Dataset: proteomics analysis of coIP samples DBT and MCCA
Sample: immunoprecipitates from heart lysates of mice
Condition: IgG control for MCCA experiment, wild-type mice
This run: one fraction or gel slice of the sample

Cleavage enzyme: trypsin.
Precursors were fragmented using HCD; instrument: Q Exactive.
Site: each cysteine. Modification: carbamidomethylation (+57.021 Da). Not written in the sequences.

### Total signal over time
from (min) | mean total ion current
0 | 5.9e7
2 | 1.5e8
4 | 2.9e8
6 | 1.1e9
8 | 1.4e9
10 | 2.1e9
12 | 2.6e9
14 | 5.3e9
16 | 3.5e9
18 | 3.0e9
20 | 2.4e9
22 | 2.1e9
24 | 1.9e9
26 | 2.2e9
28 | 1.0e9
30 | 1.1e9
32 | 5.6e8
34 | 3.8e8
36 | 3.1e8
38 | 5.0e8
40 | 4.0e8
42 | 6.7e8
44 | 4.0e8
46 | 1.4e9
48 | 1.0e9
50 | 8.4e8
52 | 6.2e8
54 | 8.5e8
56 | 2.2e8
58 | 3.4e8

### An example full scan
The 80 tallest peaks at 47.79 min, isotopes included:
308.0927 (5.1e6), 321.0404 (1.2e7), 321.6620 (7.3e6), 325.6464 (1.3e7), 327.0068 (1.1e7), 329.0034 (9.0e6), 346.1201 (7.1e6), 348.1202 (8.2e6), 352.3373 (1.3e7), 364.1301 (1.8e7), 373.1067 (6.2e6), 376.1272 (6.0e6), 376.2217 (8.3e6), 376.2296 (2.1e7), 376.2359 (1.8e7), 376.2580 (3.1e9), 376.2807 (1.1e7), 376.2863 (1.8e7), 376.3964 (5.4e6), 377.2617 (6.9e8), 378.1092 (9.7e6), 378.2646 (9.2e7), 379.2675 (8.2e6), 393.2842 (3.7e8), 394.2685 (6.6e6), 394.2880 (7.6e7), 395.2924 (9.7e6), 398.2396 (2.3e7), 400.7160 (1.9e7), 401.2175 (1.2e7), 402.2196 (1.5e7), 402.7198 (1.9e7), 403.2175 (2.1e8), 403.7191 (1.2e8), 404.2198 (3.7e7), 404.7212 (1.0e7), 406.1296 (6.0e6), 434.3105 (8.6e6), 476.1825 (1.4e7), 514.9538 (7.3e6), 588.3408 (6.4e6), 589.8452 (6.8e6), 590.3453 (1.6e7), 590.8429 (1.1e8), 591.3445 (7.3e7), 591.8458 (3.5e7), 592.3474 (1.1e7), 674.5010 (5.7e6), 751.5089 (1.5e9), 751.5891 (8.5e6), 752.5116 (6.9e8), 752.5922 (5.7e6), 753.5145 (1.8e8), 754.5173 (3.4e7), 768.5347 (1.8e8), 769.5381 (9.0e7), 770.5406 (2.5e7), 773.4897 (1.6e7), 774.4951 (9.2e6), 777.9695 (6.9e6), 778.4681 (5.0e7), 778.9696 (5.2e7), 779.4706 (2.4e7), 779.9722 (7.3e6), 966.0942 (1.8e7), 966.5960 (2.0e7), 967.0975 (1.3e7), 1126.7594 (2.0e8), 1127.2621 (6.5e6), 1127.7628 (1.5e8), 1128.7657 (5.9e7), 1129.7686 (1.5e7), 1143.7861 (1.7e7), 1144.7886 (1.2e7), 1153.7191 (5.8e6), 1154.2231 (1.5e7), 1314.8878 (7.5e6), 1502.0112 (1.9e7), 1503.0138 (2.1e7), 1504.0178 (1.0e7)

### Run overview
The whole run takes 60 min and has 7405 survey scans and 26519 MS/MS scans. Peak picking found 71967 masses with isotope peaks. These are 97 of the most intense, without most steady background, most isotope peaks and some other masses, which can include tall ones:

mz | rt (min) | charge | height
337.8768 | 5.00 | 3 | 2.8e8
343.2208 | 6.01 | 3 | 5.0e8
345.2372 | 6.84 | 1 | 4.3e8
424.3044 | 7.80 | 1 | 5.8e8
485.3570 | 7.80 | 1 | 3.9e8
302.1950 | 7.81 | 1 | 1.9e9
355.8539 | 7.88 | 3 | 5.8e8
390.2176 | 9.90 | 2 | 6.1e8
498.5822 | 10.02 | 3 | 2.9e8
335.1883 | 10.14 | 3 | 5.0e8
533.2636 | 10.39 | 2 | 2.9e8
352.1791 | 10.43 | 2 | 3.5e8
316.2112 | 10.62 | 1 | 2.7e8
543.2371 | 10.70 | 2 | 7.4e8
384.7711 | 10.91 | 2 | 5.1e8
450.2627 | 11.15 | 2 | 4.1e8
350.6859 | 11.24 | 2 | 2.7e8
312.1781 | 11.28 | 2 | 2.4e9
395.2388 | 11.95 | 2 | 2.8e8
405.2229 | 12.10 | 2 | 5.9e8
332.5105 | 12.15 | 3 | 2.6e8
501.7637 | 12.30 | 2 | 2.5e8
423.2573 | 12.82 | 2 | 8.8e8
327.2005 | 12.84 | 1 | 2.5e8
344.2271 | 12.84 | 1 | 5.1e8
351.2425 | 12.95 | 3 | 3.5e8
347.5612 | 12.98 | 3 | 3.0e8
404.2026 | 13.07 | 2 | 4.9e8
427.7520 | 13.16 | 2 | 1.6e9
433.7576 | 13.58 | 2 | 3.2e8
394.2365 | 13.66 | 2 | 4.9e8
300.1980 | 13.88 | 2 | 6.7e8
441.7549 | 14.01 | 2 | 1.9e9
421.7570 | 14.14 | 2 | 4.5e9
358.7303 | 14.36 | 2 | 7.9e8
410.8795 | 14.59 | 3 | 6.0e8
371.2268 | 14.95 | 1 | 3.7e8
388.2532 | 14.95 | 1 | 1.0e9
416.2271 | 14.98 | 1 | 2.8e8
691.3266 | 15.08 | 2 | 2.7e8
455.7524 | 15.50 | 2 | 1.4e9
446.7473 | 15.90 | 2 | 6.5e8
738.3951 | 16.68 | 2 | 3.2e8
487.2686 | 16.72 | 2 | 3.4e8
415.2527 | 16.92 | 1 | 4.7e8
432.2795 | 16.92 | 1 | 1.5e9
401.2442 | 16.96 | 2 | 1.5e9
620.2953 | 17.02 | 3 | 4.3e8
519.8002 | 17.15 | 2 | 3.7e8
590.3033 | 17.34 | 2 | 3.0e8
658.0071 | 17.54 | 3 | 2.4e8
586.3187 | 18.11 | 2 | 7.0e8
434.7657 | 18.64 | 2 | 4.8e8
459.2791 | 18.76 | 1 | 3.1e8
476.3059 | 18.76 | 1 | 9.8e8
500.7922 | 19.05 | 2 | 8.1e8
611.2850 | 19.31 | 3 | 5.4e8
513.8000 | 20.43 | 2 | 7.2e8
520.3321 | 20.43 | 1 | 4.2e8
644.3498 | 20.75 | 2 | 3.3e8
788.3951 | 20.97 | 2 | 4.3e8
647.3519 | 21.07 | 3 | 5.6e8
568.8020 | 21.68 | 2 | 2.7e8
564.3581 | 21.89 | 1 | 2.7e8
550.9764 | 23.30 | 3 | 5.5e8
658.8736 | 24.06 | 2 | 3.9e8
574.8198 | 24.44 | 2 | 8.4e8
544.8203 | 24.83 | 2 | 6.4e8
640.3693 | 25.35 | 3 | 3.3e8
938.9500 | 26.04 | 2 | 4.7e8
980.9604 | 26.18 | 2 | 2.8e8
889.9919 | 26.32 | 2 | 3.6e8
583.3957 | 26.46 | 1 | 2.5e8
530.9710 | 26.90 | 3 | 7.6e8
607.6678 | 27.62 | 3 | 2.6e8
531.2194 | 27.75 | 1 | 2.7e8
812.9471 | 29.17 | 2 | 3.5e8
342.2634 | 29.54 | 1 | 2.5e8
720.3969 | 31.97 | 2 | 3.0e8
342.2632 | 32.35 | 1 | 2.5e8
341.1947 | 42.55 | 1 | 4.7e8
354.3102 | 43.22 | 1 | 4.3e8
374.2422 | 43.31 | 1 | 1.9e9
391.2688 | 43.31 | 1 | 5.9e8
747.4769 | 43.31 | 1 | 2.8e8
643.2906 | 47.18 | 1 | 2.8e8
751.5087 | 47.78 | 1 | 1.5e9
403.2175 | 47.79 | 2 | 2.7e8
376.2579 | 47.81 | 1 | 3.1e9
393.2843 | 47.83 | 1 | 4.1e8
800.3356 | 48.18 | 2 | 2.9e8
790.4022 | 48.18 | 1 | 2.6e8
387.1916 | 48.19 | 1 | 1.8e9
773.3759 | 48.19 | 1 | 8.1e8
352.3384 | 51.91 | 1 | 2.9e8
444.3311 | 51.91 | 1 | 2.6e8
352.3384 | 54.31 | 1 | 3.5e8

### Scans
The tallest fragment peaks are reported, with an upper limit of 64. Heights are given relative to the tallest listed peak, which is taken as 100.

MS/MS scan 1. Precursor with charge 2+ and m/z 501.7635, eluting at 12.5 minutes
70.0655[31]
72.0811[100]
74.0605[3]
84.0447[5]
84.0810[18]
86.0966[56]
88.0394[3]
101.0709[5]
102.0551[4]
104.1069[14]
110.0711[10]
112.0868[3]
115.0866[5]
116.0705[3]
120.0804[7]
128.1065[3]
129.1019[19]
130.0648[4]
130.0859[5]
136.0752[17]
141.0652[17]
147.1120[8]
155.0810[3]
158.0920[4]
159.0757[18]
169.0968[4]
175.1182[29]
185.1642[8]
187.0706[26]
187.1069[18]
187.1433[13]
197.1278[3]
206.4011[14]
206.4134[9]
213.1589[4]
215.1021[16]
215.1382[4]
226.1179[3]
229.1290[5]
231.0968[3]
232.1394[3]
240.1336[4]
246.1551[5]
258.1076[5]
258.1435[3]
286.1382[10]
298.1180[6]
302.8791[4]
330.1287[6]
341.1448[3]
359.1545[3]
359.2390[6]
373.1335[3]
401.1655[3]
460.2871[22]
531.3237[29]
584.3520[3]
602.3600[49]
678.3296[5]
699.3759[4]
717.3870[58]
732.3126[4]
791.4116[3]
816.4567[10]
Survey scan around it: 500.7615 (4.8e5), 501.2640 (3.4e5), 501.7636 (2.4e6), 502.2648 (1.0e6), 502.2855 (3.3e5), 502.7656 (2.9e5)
Candidates, best first: {"ADVDAATLAR": "confident"}
Source protein: Desmin (Des, P31001)
Peak identities:
70.0655[31] "?"
72.0811[100] "V immonium"
74.0605[3] "T immonium"
84.0447[5] "?"
84.0810[18] "?"
86.0966[56] "L/I immonium"
88.0394[3] "D immonium"
101.0709[5] "?"
102.0551[4] "?"
104.1069[14] "?"
110.0711[10] "?"
112.0868[3] "R-17 immonium"
115.0866[5] "?"
116.0705[3] "?"
120.0804[7] "?"
128.1065[3] "?"
129.1019[19] "?"
130.0648[4] "?"
130.0859[5] "?"
136.0752[17] "?"
141.0652[17] "?"
147.1120[8] "?"
155.0810[3] "?"
158.0920[4] "y1-17"
159.0757[18] "a2"
169.0968[4] "?"
175.1182[29] "y1"
185.1642[8] "?"
187.0706[26] "b2"
187.1069[18] "internal-DV-28"
187.1433[13] "internal-TL-28"
197.1278[3] "internal-TL-18"
206.4011[14] "?"
206.4134[9] "?"
213.1589[4] "?"
215.1021[16] "internal-DV"
215.1382[4] "internal-TL"
226.1179[3] "?"
229.1290[5] "y2-17"
231.0968[3] "?"
232.1394[3] "?"
240.1336[4] "?"
246.1551[5] "y2"
258.1076[5] "internal-DAA"
258.1435[3] "a3"
286.1382[10] "b3"
298.1180[6] "?"
302.8791[4] "?"
330.1287[6] "internal-DVD"
341.1448[3] "?"
359.1545[3] "internal-DAAT"
359.2390[6] "y3"
373.1335[3] "?"
401.1655[3] "b4"
460.2871[22] "y4"
531.3237[29] "y5"
584.3520[3] "y6-18"
602.3600[49] "y6"
678.3296[5] "?"
699.3759[4] "y7-18"
717.3870[58] "y7"
732.3126[4] "?"
791.4116[3] "?"
816.4567[10] "y8"

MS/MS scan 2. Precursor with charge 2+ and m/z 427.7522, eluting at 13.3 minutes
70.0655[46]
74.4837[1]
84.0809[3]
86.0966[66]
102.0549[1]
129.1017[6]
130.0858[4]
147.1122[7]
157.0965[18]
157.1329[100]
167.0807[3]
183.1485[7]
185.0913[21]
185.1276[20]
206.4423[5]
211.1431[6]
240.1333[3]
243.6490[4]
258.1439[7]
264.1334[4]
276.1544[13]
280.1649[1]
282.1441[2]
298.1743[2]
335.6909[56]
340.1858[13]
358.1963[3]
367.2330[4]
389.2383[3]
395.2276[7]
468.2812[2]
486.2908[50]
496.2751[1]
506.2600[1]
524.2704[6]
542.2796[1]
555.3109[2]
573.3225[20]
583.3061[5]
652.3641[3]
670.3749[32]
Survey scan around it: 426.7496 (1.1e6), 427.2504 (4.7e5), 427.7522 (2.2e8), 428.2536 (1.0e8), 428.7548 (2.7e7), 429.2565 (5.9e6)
Candidates, best first: {"ALPSPIEK": "confident"}
Source protein: Ig-like domain-containing protein (Q9D8L4)
Peak identities:
70.0655[46] "P immonium"
74.4837[1] "?"
84.0809[3] "K-17 immonium"
86.0966[66] "L/I immonium"
102.0549[1] "E immonium"
129.1017[6] "y1-18"
130.0858[4] "y1-17"
147.1122[7] "y1"
157.0965[18] "internal-PS-28"
157.1329[100] "a2"
167.0807[3] "internal-PS-18"
183.1485[7] "internal-LP-28"
185.0913[21] "internal-PS"
185.1276[20] "b2"
206.4423[5] "?"
211.1431[6] "internal-LP"
240.1333[3] "?"
243.6490[4] "y4^2"
258.1439[7] "y2-18"
264.1334[4] "internal-PSP-18"
276.1544[13] "y2"
280.1649[1] "internal-LPS-18"
282.1441[2] "internal-PSP"
298.1743[2] "internal-LPS"
335.6909[56] "y6^2"
340.1858[13] "internal-PIE"
358.1963[3] "?"
367.2330[4] "?"
389.2383[3] "y3"
395.2276[7] "internal-LPSP"
468.2812[2] "y4-18"
486.2908[50] "y4"
496.2751[1] "?"
506.2600[1] "?"
524.2704[6] "internal-PSPIE"
542.2796[1] "?"
555.3109[2] "y5-18"
573.3225[20] "y5"
583.3061[5] "?"
652.3641[3] "y6-18"
670.3749[32] "y6"

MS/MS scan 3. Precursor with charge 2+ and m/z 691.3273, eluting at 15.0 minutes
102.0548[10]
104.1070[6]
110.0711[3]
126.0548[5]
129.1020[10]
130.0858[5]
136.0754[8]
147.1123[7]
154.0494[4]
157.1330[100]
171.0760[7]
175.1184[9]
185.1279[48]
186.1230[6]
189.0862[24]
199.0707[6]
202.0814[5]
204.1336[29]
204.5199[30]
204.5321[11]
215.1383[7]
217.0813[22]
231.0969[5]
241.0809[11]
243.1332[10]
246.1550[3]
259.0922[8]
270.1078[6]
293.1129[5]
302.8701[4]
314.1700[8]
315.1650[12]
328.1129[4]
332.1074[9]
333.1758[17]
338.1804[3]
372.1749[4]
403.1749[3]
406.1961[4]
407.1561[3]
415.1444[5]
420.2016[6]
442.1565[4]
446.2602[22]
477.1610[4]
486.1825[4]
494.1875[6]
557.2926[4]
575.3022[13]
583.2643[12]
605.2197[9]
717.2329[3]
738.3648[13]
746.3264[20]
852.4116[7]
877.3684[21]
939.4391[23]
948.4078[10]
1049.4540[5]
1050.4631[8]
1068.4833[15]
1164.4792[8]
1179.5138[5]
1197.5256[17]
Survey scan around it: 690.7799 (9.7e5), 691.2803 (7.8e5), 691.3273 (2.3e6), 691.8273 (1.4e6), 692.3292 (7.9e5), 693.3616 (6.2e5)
Candidates, best first: {"ALEESNYELEGK": "confident"}
Source protein: Keratin, type I cytoskeletal 10 (KRT10, P13645, Homo sapiens) (or a close relative), a common contaminant
Peak identities:
102.0548[10] "E immonium"
104.1070[6] "?"
110.0711[3] "?"
126.0548[5] "?"
129.1020[10] "y1-18"
130.0858[5] "y1-17"
136.0754[8] "Y immonium"
147.1123[7] "y1"
154.0494[4] "?"
157.1330[100] "a2"
171.0760[7] "?"
175.1184[9] "?"
185.1279[48] "b2"
186.1230[6] "y2-18"
189.0862[24] "internal-ES-28"
199.0707[6] "internal-ES-18"
202.0814[5] "internal-SN"
204.1336[29] "y2"
204.5199[30] "?"
204.5321[11] "?"
215.1383[7] "internal-LE-28"
217.0813[22] "internal-ES"
231.0969[5] "internal-EE-28"
241.0809[11] "internal-EE-18"
243.1332[10] "internal-LE"
246.1550[3] "?"
259.0922[8] "internal-EE"
270.1078[6] "?"
293.1129[5] "internal-YE"
302.8701[4] "?"
314.1700[8] "b3"
315.1650[12] "y3-18"
328.1129[4] "?"
332.1074[9] "?"
333.1758[17] "y3"
338.1804[3] "?"
372.1749[4] "internal-LEE"
403.1749[3] "?"
406.1961[4] "internal-YEL"
407.1561[3] "internal-NYE"
415.1444[5] "?"
420.2016[6] "?"
442.1565[4] "?"
446.2602[22] "y4"
477.1610[4] "?"
486.1825[4] "?"
494.1875[6] "internal-ESNY"
557.2926[4] "y5-18"
575.3022[13] "y5"
583.2643[12] "?"
605.2197[9] "?"
717.2329[3] "?"
738.3648[13] "y6"
746.3264[20] "?"
852.4116[7] "y7"
877.3684[21] "?"
939.4391[23] "y8"
948.4078[10] "?"
1049.4540[5] "?"
1050.4631[8] "y9-18"
1068.4833[15] "y9"
1164.4792[8] "?"
1179.5138[5] "y10-18"
1197.5256[17] "y10"

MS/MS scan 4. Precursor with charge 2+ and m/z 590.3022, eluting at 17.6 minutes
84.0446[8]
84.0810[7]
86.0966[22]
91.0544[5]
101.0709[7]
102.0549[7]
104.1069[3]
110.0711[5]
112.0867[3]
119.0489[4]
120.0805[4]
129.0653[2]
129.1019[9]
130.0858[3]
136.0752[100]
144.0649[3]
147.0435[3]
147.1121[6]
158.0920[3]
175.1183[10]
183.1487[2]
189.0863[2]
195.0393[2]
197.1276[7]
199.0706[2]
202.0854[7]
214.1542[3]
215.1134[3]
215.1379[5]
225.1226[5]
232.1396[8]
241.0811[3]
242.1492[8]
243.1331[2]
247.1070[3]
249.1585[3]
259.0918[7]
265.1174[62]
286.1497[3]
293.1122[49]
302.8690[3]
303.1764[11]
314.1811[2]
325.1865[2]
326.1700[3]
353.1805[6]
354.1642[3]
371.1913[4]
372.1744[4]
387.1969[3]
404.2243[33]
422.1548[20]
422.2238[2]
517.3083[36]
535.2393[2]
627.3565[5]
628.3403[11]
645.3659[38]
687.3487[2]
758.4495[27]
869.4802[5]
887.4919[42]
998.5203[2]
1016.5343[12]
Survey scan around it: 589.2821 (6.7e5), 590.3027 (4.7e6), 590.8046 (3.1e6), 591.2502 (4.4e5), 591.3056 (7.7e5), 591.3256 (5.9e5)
Candidates, best first: {"YEELQITAGR": "confident"}
Source protein: Keratin, type II cytoskeletal 1 (KRT1, P04264, Homo sapiens) (or a close relative), a common contaminant
Peak identities:
84.0446[8] "E-18 immonium"
84.0810[7] "?"
86.0966[22] "L/I immonium"
91.0544[5] "?"
101.0709[7] "Q immonium"
102.0549[7] "E immonium"
104.1069[3] "?"
110.0711[5] "?"
112.0867[3] "R-17 immonium"
119.0489[4] "?"
120.0805[4] "?"
129.0653[2] "internal-AG"
129.1019[9] "?"
130.0858[3] "?"
136.0752[100] "Y immonium"
144.0649[3] "?"
147.0435[3] "?"
147.1121[6] "?"
158.0920[3] "y1-17"
175.1183[10] "y1"
183.1487[2] "?"
189.0863[2] "?"
195.0393[2] "?"
197.1276[7] "internal-IT-18"
199.0706[2] "?"
202.0854[7] "?"
214.1542[3] "internal-LQ-28"
215.1134[3] "y2-17"
215.1379[5] "internal-IT"
225.1226[5] "internal-EL-18"
232.1396[8] "y2"
241.0811[3] "internal-EE-18"
242.1492[8] "internal-LQ"
243.1331[2] "internal-EL"
247.1070[3] "?"
249.1585[3] "?"
259.0918[7] "internal-EE"
265.1174[62] "a2"
286.1497[3] "y3-17"
293.1122[49] "b2"
302.8690[3] "?"
303.1764[11] "y3"
314.1811[2] "y6-18^2"
325.1865[2] "?"
326.1700[3] "?"
353.1805[6] "internal-ELQ-18"
354.1642[3] "internal-EEL-18"
371.1913[4] "internal-ELQ"
372.1744[4] "internal-EEL"
387.1969[3] "y4-17"
404.2243[33] "y4"
422.1548[20] "b3"
422.2238[2] "?"
517.3083[36] "y5"
535.2393[2] "b4"
627.3565[5] "y6-18"
628.3403[11] "y6-17"
645.3659[38] "y6"
687.3487[2] "?"
758.4495[27] "y7"
869.4802[5] "y8-18"
887.4919[42] "y8"
998.5203[2] "y9-18"
1016.5343[12] "y9"

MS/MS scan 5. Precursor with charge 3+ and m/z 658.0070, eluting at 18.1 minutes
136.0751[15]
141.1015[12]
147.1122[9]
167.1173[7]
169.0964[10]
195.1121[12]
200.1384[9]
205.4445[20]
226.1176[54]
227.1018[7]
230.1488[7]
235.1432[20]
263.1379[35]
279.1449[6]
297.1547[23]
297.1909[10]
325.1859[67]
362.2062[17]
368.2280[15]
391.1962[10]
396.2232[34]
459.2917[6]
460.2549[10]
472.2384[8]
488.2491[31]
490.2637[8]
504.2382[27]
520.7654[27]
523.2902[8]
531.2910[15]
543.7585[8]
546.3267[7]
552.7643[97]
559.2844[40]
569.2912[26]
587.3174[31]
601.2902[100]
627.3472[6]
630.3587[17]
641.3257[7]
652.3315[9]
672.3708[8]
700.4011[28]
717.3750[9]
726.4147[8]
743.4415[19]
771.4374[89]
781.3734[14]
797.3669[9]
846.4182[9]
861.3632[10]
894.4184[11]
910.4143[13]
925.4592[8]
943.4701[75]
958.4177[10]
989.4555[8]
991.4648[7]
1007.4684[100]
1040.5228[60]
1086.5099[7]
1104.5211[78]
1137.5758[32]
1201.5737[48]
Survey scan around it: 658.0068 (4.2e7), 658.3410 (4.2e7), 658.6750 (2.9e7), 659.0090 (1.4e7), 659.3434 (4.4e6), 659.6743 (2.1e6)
Candidates, best first: {"APQVYVLPPPEEEM(ox)TKK": "confident"}
Source protein: Immunoglobulin heavy constant gamma 2A (Ighg2a, P01865) (or a close relative)
Peak identities:
136.0751[15] "Y immonium"
141.1015[12] "a2"
147.1122[9] "y1"
167.1173[7] "internal-PP-28"
169.0964[10] "b2"
195.1121[12] "internal-PP"
200.1384[9] "?"
205.4445[20] "?"
226.1176[54] "internal-PQ"
227.1018[7] "internal-PE"
230.1488[7] "internal-TK"
235.1432[20] "internal-VY-28"
263.1379[35] "internal-VY"
279.1449[6] "b3-18"
297.1547[23] "b3"
297.1909[10] "?"
325.1859[67] "internal-PQV"
362.2062[17] "internal-VYV"
368.2280[15] "a4"
391.1962[10] "internal-QVY"
396.2232[34] "b4"
459.2917[6] "y4-64"
460.2549[10] "?"
472.2384[8] "y8-64^2"
488.2491[31] "internal-PQVY"
490.2637[8] "internal-QVYV"
504.2382[27] "y8^2"
520.7654[27] "y9-64^2"
523.2902[8] "y4"
531.2910[15] "a5"
543.7585[8] "y9-18^2"
546.3267[7] "?"
552.7643[97] "y9^2"
559.2844[40] "b5"
569.2912[26] "y10-64^2"
587.3174[31] "internal-PQVYV"
601.2902[100] "y10^2"
627.3472[6] "?"
630.3587[17] "?"
641.3257[7] "b6-17"
652.3315[9] "y5"
672.3708[8] "?"
700.4011[28] "internal-PQVYVL"
717.3750[9] "y6-64"
726.4147[8] "?"
743.4415[19] "a7"
771.4374[89] "b7"
781.3734[14] "y6"
797.3669[9] "?"
846.4182[9] "y7-64"
861.3632[10] "?"
894.4184[11] "?"
910.4143[13] "y7"
925.4592[8] "?"
943.4701[75] "y8-64"
958.4177[10] "?"
989.4555[8] "y8-18"
991.4648[7] "?"
1007.4684[100] "y8"
1040.5228[60] "y9-64"
1086.5099[7] "y9-18"
1104.5211[78] "y9"
1137.5758[32] "y10-64"
1201.5737[48] "y10"

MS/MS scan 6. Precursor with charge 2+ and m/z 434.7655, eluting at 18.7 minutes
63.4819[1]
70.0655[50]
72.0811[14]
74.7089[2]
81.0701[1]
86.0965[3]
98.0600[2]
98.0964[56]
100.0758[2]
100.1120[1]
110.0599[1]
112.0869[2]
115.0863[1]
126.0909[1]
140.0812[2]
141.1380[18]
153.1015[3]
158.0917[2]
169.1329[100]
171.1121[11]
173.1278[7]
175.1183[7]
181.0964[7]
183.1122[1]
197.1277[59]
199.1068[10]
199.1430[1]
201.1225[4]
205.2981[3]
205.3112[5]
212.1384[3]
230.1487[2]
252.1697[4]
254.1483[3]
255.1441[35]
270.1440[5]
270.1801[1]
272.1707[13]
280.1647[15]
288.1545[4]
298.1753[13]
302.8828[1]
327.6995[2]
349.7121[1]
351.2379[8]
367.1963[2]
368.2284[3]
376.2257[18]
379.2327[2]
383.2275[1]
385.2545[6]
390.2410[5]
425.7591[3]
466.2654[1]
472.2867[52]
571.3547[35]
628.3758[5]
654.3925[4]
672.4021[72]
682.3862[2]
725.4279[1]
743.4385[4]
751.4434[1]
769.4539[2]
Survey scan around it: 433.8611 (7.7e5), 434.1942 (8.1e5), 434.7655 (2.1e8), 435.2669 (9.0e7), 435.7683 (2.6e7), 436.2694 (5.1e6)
Candidates, best first: {"(+26)-VATVSLPR": "fairly confident"}
Source protein: Trypsin (P00761, Sus scrofa), a common contaminant
Peak identities:
63.4819[1] "?"
70.0655[50] "P immonium"
72.0811[14] "V immonium"
74.7089[2] "?"
81.0701[1] "?"
86.0965[3] "L/I immonium"
98.0600[2] "?"
98.0964[56] "a1"
100.0758[2] "?"
100.1120[1] "?"
110.0599[1] "?"
112.0869[2] "R-17 immonium"
115.0863[1] "?"
126.0909[1] "b1"
140.0812[2] "?"
141.1380[18] "?"
153.1015[3] "?"
158.0917[2] "y1-17"
169.1329[100] "a2"
171.1121[11] "?"
173.1278[7] "internal-TV-28"
175.1183[7] "y1"
181.0964[7] "?"
183.1122[1] "internal-TV-18"
197.1277[59] "b2"
199.1068[10] "?"
199.1430[1] "?"
201.1225[4] "internal-TV"
205.2981[3] "?"
205.3112[5] "?"
212.1384[3] "?"
230.1487[2] "?"
252.1697[4] "?"
254.1483[3] "?"
255.1441[35] "y2-17"
270.1440[5] "internal-TVS-18"
270.1801[1] "a3"
272.1707[13] "y2"
280.1647[15] "b3-18"
288.1545[4] "internal-TVS"
298.1753[13] "b3"
302.8828[1] "?"
327.6995[2] "y6-18^2"
349.7121[1] "?"
351.2379[8] "?"
367.1963[2] "?"
368.2284[3] "y3-17"
376.2257[18] "?"
379.2327[2] "b4-18"
383.2275[1] "?"
385.2545[6] "y3"
390.2410[5] "?"
425.7591[3] "precursor-18^2"
466.2654[1] "b5-18"
472.2867[52] "y4"
571.3547[35] "y5"
628.3758[5] "?"
654.3925[4] "y6-18"
672.4021[72] "y6"
682.3862[2] "?"
725.4279[1] "y7-18"
743.4385[4] "y7"
751.4434[1] "?"
769.4539[2] "?"

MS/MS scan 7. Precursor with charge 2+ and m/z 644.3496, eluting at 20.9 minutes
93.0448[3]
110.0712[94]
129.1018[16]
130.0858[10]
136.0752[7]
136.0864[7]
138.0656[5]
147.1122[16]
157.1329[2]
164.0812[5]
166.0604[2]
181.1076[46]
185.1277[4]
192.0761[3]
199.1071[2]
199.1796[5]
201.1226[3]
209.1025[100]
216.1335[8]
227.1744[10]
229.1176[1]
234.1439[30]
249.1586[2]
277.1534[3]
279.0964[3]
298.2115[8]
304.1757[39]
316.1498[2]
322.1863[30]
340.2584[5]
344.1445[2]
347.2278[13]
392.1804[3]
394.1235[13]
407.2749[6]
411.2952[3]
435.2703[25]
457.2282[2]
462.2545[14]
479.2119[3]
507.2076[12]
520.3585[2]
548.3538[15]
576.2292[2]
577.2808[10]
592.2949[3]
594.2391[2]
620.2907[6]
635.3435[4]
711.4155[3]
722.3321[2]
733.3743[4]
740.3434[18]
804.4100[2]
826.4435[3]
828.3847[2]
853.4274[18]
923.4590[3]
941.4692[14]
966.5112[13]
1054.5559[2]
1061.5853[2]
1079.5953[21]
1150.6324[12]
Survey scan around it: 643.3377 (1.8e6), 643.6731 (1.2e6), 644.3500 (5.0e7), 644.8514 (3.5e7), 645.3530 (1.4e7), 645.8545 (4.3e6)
Candidates, best first: {"HALIIYDDLSK": "confident"}
Source protein: ATP synthase F(1) complex subunit alpha, mitochondrial (Atp5f1a, Q03265)
Peak identities:
93.0448[3] "?"
110.0712[94] "H immonium"
129.1018[16] "y1-18"
130.0858[10] "y1-17"
136.0752[7] "Y immonium"
136.0864[7] "?"
138.0656[5] "?"
147.1122[16] "y1"
157.1329[2] "internal-AL-28"
164.0812[5] "?"
166.0604[2] "?"
181.1076[46] "a2"
185.1277[4] "internal-AL"
192.0761[3] "?"
199.1071[2] "?"
199.1796[5] "internal-LI-28"
201.1226[3] "internal-LS"
209.1025[100] "b2"
216.1335[8] "y2-18"
227.1744[10] "internal-LI"
229.1176[1] "internal-DL"
234.1439[30] "y2"
249.1586[2] "internal-IY-28"
277.1534[3] "internal-IY"
279.0964[3] "internal-YD"
298.2115[8] "internal-ALI"
304.1757[39] "b3-18"
316.1498[2] "internal-DLS"
322.1863[30] "b3"
340.2584[5] "internal-LII"
344.1445[2] "internal-DDL"
347.2278[13] "y3"
392.1804[3] "internal-IYD"
394.1235[13] "internal-YDD"
407.2749[6] "a4"
411.2952[3] "internal-ALII"
435.2703[25] "b4"
457.2282[2] "?"
462.2545[14] "y4"
479.2119[3] "?"
507.2076[12] "internal-IYDD"
520.3585[2] "a5"
548.3538[15] "b5"
576.2292[2] "?"
577.2808[10] "y5"
592.2949[3] "?"
594.2391[2] "?"
620.2907[6] "?"
635.3435[4] "precursor-18^2"
711.4155[3] "b6"
722.3321[2] "y6-18"
733.3743[4] "?"
740.3434[18] "y6"
804.4100[2] "?"
826.4435[3] "b7"
828.3847[2] "?"
853.4274[18] "y7"
923.4590[3] "b8-18"
941.4692[14] "b8"
966.5112[13] "y8"
1054.5559[2] "b9"
1061.5853[2] "y9-18"
1079.5953[21] "y9"
1150.6324[12] "y10"

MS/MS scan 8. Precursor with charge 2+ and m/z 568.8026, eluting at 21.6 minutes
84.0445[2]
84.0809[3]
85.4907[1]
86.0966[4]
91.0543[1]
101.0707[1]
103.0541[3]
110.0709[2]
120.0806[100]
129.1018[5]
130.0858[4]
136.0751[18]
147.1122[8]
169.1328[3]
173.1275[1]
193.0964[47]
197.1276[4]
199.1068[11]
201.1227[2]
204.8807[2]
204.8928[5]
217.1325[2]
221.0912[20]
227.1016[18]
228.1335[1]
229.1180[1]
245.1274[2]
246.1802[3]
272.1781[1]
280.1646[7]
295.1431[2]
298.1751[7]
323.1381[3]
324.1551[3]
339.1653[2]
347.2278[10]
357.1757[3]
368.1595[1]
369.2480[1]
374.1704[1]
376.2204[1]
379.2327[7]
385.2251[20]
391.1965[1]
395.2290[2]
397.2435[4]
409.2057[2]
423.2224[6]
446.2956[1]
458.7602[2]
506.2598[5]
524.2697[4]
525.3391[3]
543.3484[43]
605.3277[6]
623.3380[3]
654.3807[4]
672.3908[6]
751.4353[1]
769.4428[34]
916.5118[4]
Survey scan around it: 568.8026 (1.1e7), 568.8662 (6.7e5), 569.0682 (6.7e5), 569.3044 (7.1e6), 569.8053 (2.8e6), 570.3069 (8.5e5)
Candidates, best first: {"GYFPEPVTVK": "confident"}
Source protein: Ig gamma-3 chain C region (P03987)
Peak identities:
84.0445[2] "E-18 immonium"
84.0809[3] "K-17 immonium"
85.4907[1] "?"
86.0966[4] "?"
91.0543[1] "?"
101.0707[1] "?"
103.0541[3] "?"
110.0709[2] "?"
120.0806[100] "F immonium"
129.1018[5] "y1-18"
130.0858[4] "y1-17"
136.0751[18] "Y immonium"
147.1122[8] "y1"
169.1328[3] "internal-PV-28"
173.1275[1] "internal-VT-28"
193.0964[47] "a2"
197.1276[4] "internal-PV"
199.1068[11] "internal-PE-28"
201.1227[2] "internal-VT"
204.8807[2] "?"
204.8928[5] "?"
217.1325[2] "internal-FP-28"
221.0912[20] "b2"
227.1016[18] "internal-PE"
228.1335[1] "?"
229.1180[1] "?"
245.1274[2] "internal-FP"
246.1802[3] "y2"
272.1781[1] "y5^2"
280.1646[7] "internal-PVT-18"
295.1431[2] "?"
298.1751[7] "internal-PVT"
323.1381[3] "?"
324.1551[3] "internal-PEP"
339.1653[2] "?"
347.2278[10] "y3"
357.1757[3] "?"
368.1595[1] "b3"
369.2480[1] "?"
374.1704[1] "internal-FPE"
376.2204[1] "y7-18^2"
379.2327[7] "?"
385.2251[20] "y7^2"
391.1965[1] "?"
395.2290[2] "?"
397.2435[4] "internal-PVTV"
409.2057[2] "?"
423.2224[6] "internal-PEPV"
446.2956[1] "y4"
458.7602[2] "y8^2"
506.2598[5] "?"
524.2697[4] "internal-PEPVT"
525.3391[3] "y5-18"
543.3484[43] "y5"
605.3277[6] "?"
623.3380[3] "internal-PEPVTV"
654.3807[4] "y6-18"
672.3908[6] "y6"
751.4353[1] "y7-18"
769.4428[34] "y7"
916.5118[4] "y8"

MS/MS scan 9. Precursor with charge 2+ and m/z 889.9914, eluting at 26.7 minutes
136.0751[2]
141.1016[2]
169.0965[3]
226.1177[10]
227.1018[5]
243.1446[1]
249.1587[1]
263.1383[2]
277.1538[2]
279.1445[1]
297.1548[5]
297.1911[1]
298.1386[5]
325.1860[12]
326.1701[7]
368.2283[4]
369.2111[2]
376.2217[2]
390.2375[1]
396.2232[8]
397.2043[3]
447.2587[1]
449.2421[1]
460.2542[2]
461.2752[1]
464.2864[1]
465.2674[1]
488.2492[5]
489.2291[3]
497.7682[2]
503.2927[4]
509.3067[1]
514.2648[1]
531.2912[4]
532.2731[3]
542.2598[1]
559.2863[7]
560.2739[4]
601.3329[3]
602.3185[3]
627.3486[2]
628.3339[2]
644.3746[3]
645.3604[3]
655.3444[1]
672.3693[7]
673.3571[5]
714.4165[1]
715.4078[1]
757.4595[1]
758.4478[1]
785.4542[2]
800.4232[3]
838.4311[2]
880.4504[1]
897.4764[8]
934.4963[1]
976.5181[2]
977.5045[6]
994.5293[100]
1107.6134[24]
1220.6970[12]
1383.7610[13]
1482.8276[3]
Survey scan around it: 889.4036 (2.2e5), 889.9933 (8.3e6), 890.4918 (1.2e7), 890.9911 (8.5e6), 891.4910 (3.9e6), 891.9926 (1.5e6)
Candidates, best first: {"APQVYILPPPAEQLSR": "confident"}
Source protein: Immunoglobulin heavy constant gamma 2B (Ighg2b, P01867)
Peak identities:
136.0751[2] "Y immonium"
141.1016[2] "a2"
169.0965[3] "b2"
226.1177[10] "internal-PQ"
227.1018[5] "?"
243.1446[1] "?"
249.1587[1] "internal-YI-28"
263.1383[2] "internal-VY"
277.1538[2] "internal-YI"
279.1445[1] "b3-18"
297.1548[5] "b3"
297.1911[1] "?"
298.1386[5] "internal-PAE"
325.1860[12] "internal-PQV"
326.1701[7] "?"
368.2283[4] "a4"
369.2111[2] "?"
376.2217[2] "internal-VYI"
390.2375[1] "internal-YIL"
396.2232[8] "b4"
397.2043[3] "?"
447.2587[1] "?"
449.2421[1] "y8^2"
460.2542[2] "?"
461.2752[1] "?"
464.2864[1] "?"
465.2674[1] "?"
488.2492[5] "internal-PQVY"
489.2291[3] "?"
497.7682[2] "y9^2"
503.2927[4] "y4"
509.3067[1] "?"
514.2648[1] "?"
531.2912[4] "a5"
532.2731[3] "?"
542.2598[1] "b5-17"
559.2863[7] "b5"
560.2739[4] "?"
601.3329[3] "internal-PQVYI"
602.3185[3] "?"
627.3486[2] "?"
628.3339[2] "?"
644.3746[3] "a6"
645.3604[3] "?"
655.3444[1] "b6-17"
672.3693[7] "b6"
673.3571[5] "?"
714.4165[1] "internal-PQVYIL"
715.4078[1] "?"
757.4595[1] "a7"
758.4478[1] "?"
785.4542[2] "b7"
800.4232[3] "y7"
838.4311[2] "?"
880.4504[1] "y8-17"
897.4764[8] "y8"
934.4963[1] "?"
976.5181[2] "y9-18"
977.5045[6] "y9-17"
994.5293[100] "y9"
1107.6134[24] "y10"
1220.6970[12] "y11"
1383.7610[13] "y12"
1482.8276[3] "y13"

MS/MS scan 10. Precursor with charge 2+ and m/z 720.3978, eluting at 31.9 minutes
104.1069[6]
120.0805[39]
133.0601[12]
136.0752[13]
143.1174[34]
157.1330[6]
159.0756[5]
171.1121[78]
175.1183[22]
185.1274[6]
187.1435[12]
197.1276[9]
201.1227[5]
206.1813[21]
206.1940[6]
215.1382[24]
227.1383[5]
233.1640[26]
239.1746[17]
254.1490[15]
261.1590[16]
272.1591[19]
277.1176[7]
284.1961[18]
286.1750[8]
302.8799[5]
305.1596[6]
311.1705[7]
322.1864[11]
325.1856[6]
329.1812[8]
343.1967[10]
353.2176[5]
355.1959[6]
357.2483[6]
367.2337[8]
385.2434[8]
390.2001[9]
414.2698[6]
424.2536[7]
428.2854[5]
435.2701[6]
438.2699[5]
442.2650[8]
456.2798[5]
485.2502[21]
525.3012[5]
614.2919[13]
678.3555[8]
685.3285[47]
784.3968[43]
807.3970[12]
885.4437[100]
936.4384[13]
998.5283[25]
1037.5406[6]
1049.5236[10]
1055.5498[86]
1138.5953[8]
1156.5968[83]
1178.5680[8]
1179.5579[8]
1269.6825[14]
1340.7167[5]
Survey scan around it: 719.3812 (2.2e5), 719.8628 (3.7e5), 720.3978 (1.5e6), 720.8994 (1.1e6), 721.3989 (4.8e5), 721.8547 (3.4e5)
Candidates, best first: {"VALTGLTVAEYFR": "confident"}
Source protein: ATP synthase F(1) complex catalytic subunit beta, mitochondrial (Atp5f1b, P56480)
Peak identities:
104.1069[6] "?"
120.0805[39] "F immonium"
133.0601[12] "?"
136.0752[13] "Y immonium"
143.1174[34] "a2"
157.1330[6] "internal-AL-28"
159.0756[5] "internal-TG"
171.1121[78] "b2"
175.1183[22] "y1"
185.1274[6] "internal-AL"
187.1435[12] "internal-LT-28"
197.1276[9] "internal-LT-18"
201.1227[5] "internal-TV"
206.1813[21] "?"
206.1940[6] "?"
215.1382[24] "internal-LT"
227.1383[5] "?"
233.1640[26] "?"
239.1746[17] "?"
254.1490[15] "internal-LTG-18"
261.1590[16] "?"
272.1591[19] "internal-LTG"
277.1176[7] "?"
284.1961[18] "b3"
286.1750[8] "internal-ALT"
302.8799[5] "?"
305.1596[6] "y2-17"
311.1705[7] "?"
322.1864[11] "y2"
325.1856[6] "?"
329.1812[8] "?"
343.1967[10] "internal-ALTG"
353.2176[5] "?"
355.1959[6] "?"
357.2483[6] "a4"
367.2337[8] "b4-18"
385.2434[8] "b4"
390.2001[9] "?"
414.2698[6] "a5"
424.2536[7] "b5-18"
428.2854[5] "?"
435.2701[6] "?"
438.2699[5] "?"
442.2650[8] "b5"
456.2798[5] "?"
485.2502[21] "y3"
525.3012[5] "?"
614.2919[13] "y4"
678.3555[8] "?"
685.3285[47] "y5"
784.3968[43] "y6"
807.3970[12] "?"
885.4437[100] "y7"
936.4384[13] "?"
998.5283[25] "y8"
1037.5406[6] "y9-18"
1049.5236[10] "?"
1055.5498[86] "y9"
1138.5953[8] "y10-18"
1156.5968[83] "y10"
1178.5680[8] "?"
1179.5579[8] "?"
1269.6825[14] "y11"
1340.7167[5] "y12"

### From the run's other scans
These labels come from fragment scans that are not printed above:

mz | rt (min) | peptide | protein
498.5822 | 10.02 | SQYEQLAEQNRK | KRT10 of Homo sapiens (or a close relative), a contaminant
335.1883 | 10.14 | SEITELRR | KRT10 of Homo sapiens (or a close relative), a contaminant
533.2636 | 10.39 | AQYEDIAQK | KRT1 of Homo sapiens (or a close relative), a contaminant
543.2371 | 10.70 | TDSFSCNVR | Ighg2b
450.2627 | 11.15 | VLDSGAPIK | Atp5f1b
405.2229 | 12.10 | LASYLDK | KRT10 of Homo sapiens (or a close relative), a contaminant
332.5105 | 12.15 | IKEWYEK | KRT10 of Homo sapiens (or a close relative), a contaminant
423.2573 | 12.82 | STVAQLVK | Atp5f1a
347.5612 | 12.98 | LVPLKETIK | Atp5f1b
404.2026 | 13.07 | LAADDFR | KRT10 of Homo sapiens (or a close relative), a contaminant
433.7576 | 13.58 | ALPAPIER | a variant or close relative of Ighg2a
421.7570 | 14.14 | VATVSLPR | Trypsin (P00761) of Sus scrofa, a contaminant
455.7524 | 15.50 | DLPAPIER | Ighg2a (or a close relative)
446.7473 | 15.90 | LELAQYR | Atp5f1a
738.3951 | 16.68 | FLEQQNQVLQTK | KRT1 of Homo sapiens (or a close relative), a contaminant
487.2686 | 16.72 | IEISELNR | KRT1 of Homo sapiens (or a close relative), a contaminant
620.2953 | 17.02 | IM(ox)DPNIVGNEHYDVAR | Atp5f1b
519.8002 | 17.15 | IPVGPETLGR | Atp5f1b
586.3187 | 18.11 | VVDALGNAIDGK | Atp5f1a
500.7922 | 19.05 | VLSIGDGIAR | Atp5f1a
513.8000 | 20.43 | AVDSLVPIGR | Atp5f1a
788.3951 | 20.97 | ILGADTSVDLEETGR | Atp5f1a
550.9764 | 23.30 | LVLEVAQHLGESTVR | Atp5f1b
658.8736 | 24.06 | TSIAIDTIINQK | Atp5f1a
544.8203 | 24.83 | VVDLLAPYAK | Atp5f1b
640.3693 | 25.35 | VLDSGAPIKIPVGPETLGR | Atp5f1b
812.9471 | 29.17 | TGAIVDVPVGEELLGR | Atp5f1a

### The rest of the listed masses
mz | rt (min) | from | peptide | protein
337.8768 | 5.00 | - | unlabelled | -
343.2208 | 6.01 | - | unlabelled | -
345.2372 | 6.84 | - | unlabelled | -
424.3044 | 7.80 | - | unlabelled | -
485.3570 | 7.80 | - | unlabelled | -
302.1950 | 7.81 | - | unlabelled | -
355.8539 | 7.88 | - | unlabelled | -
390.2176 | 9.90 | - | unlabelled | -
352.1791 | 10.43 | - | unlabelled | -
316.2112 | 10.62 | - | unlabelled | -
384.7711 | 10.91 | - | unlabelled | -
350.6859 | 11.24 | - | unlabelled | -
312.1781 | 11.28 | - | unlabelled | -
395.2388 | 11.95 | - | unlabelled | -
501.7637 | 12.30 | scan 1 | ADVDAATLAR | Des
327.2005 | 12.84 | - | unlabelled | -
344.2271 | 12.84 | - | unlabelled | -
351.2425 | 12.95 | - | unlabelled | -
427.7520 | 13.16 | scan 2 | ALPSPIEK | Ig-like domain-containing protein (Q9D8L4)
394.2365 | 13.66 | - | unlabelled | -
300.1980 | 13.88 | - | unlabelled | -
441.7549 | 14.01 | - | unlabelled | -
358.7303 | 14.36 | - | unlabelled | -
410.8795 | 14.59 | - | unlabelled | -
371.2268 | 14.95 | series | likely a PEG-type polymer or detergent, one of a series with steps of C2H4O | -
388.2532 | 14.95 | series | likely a PEG-type polymer or detergent, one of a series with steps of C2H4O | -
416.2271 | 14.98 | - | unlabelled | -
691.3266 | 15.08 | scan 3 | ALEESNYELEGK | KRT10 of Homo sapiens (or a close relative), a contaminant
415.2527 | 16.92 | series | likely a PEG-type polymer or detergent, one of a series with steps of C2H4O | -
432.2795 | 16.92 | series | likely a PEG-type polymer or detergent, one of a series with steps of C2H4O | -
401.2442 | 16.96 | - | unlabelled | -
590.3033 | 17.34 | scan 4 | YEELQITAGR | KRT1 of Homo sapiens (or a close relative), a contaminant
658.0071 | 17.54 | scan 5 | APQVYVLPPPEEEM(ox)TKK | Ighg2a (or a close relative)
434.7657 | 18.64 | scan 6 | (+26)-VATVSLPR | Trypsin (P00761) of Sus scrofa, a contaminant
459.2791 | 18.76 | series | likely a PEG-type polymer or detergent, one of a series with steps of C2H4O | -
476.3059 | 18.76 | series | likely a PEG-type polymer or detergent, one of a series with steps of C2H4O | -
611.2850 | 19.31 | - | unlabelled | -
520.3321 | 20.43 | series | likely a PEG-type polymer or detergent, one of a series with steps of C2H4O | -
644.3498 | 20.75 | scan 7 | HALIIYDDLSK | Atp5f1a
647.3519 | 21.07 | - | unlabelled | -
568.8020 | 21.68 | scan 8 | GYFPEPVTVK | Ig gamma-3 chain C region (P03987)
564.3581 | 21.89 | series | likely a PEG-type polymer or detergent, one of a series with steps of C2H4O | -
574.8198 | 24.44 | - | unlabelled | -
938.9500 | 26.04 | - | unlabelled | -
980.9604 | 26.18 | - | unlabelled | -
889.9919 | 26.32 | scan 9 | APQVYILPPPAEQLSR | Ighg2b
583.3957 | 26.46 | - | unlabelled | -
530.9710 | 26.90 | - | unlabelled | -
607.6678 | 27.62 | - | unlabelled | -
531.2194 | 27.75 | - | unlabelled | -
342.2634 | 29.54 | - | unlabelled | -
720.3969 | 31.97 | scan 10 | VALTGLTVAEYFR | Atp5f1b
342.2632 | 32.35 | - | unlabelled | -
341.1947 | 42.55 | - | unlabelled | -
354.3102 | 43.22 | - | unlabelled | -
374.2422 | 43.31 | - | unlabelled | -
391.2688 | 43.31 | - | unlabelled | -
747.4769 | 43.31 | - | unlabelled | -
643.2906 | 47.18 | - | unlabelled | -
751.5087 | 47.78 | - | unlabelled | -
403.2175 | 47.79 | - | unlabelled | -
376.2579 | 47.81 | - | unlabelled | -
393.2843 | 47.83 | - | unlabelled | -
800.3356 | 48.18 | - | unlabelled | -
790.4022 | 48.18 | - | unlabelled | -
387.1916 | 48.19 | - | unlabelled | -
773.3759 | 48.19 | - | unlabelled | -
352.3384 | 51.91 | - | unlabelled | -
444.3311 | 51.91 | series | likely a PEG-type polymer or detergent, one of a series with steps of C2H4O | -
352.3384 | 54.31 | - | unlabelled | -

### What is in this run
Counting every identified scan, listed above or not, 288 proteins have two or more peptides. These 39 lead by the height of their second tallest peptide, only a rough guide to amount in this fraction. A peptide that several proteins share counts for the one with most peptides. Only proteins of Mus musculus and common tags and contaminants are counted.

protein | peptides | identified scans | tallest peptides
Immunoglobulin heavy constant gamma 2A (Ighg2a, P01865) (or a close relative) | 41 | 197 | 1.4e9 1.3e9 3.2e8
ATP synthase F(1) complex subunit alpha, mitochondrial (Atp5f1a, Q03265) | 74 | 301 | 8.8e8 8.1e8 7.2e8
ATP synthase F(1) complex catalytic subunit beta, mitochondrial (Atp5f1b, P56480) | 48 | 268 | 6.4e8 5.5e8 5.3e8
Keratin, type I cytoskeletal 10 (KRT10, P13645, Homo sapiens), a common contaminant | 43 | 128 | 5.9e8 5.0e8 4.9e8
Immunoglobulin heavy constant gamma 2B (Ighg2b, P01867) | 23 | 86 | 7.4e8 3.6e8 2.0e8
Keratin, type II cytoskeletal 1 (KRT1, P04264, Homo sapiens), a common contaminant | 54 | 176 | 3.4e8 3.2e8 3.0e8
Ig gamma-3 chain C region (P03987) | 14 | 49 | 3.5e8 2.7e8 2.1e8
Ig-like domain-containing protein (Q9D8L4) | 50 | 137 | 1.6e9 2.3e8 1.9e8
Desmin (Des, P31001) | 44 | 148 | 2.5e8 2.2e8 2.0e8
MAb 31C6 heavy chain (HC, A0A0B6VMB2) | 30 | 76 | 2.3e8 1.9e8 7.2e7
Albumin (ALB, P02769, Bos taurus), a common contaminant | 54 | 125 | 1.9e8 1.7e8 1.7e8
Keratin, type II cytoskeletal 2 epidermal (KRT2, P35908, Homo sapiens), a common contaminant | 32 | 73 | 1.5e8 1.2e8 1.0e8
Keratin, type I cytoskeletal 9 (KRT9, P35527, Homo sapiens), a common contaminant | 31 | 82 | 1.8e8 9.1e7 8.6e7
Trifunctional enzyme subunit beta, mitochondrial (Hadhb, Q99JY0) | 29 | 66 | 9.6e7 8.4e7 7.3e7
Trypsin (P00761, Sus scrofa), a common contaminant | 12 | 73 | 4.5e9 8.3e7 1.4e7
Igh protein (Igh, Q6PJA7) | 16 | 26 | 1.5e8 7.5e7 1.3e7
Igh protein (Igh, Q2KHS9) | 27 | 56 | 3.6e8 6.1e7 5.3e7
Sarcalumenin (Srl, Q7TQ48) | 28 | 65 | 7.3e7 5.1e7 4.7e7
TFG protein (Tfg, Q9Z1A1) | 16 | 37 | 2.3e8 5.1e7 4.1e7
Heterogeneous nuclear ribonucleoprotein K (Hnrnpk, P61979) | 22 | 60 | 1.3e8 4.8e7 3.7e7
Elongation factor 1-alpha 2 (Eef1a2, P62631) | 16 | 30 | 7.2e7 4.7e7 4.4e7
Heterogeneous nuclear ribonucleoprotein L (Hnrnpl, Q8R081) | 23 | 55 | 5.9e7 4.6e7 3.7e7
Igh protein (Igh, Q58E61) | 7 | 14 | 1.1e8 4.5e7 4.0e7
Fibromodulin (Fmod, P50608) | 10 | 26 | 4.8e7 4.4e7 2.6e7
Tubulin beta-4B chain (Tubb4b, P68372) | 22 | 46 | 4.5e7 4.1e7 3.9e7
ADP/ATP translocase 1 (Slc25a4, P48962) | 19 | 33 | 7.6e7 4.0e7 3.4e7
RNA-binding protein FUS (Fus, P56959) | 11 | 27 | 4.1e7 4.0e7 1.4e7
Vimentin (Vim, P20152) | 34 | 57 | 4.1e7 3.9e7 3.3e7
Ighg protein (Ighg, Q91Z05) | 11 | 21 | 9.9e7 3.9e7 1.4e7
Ribonuclease inhibitor (Rnh1, Q91VI7) | 8 | 14 | 1.2e8 3.9e7 3.7e7
Albumin (Alb, P07724) | 27 | 43 | 4.7e7 3.8e7 2.9e7
Igh protein (Igh-VJ558, Q99KA4) | 4 | 8 | 8.6e7 3.8e7 1.9e6
Keratin, type II cytoskeletal 5 (KRT5, P13647, Homo sapiens), a common contaminant | 28 | 39 | 4.1e7 3.4e7 3.2e7
Very long-chain specific acyl-CoA dehydrogenase, mitochondrial (Acadvl, P50544) | 37 | 64 | 3.6e7 3.2e7 2.2e7
Igh protein (Igh, Q6PIP8) | 4 | 15 | 7.4e7 3.2e7 2.5e7
Heterogeneous nuclear ribonucleoprotein H (Hnrnph1, O35737) | 18 | 50 | 9.4e7 2.9e7 2.7e7
Igh protein (Igh, Q505N9) | 11 | 21 | 3.4e7 2.8e7 1.6e7
Heterogeneous nuclear ribonucleoprotein Q (Syncrip, Q7TMK9) | 17 | 23 | 4.2e7 2.7e7 2.0e7
60 kDa heat shock protein, mitochondrial (Hspd1, P63038) | 27 | 30 | 2.9e7 2.5e7 2.1e7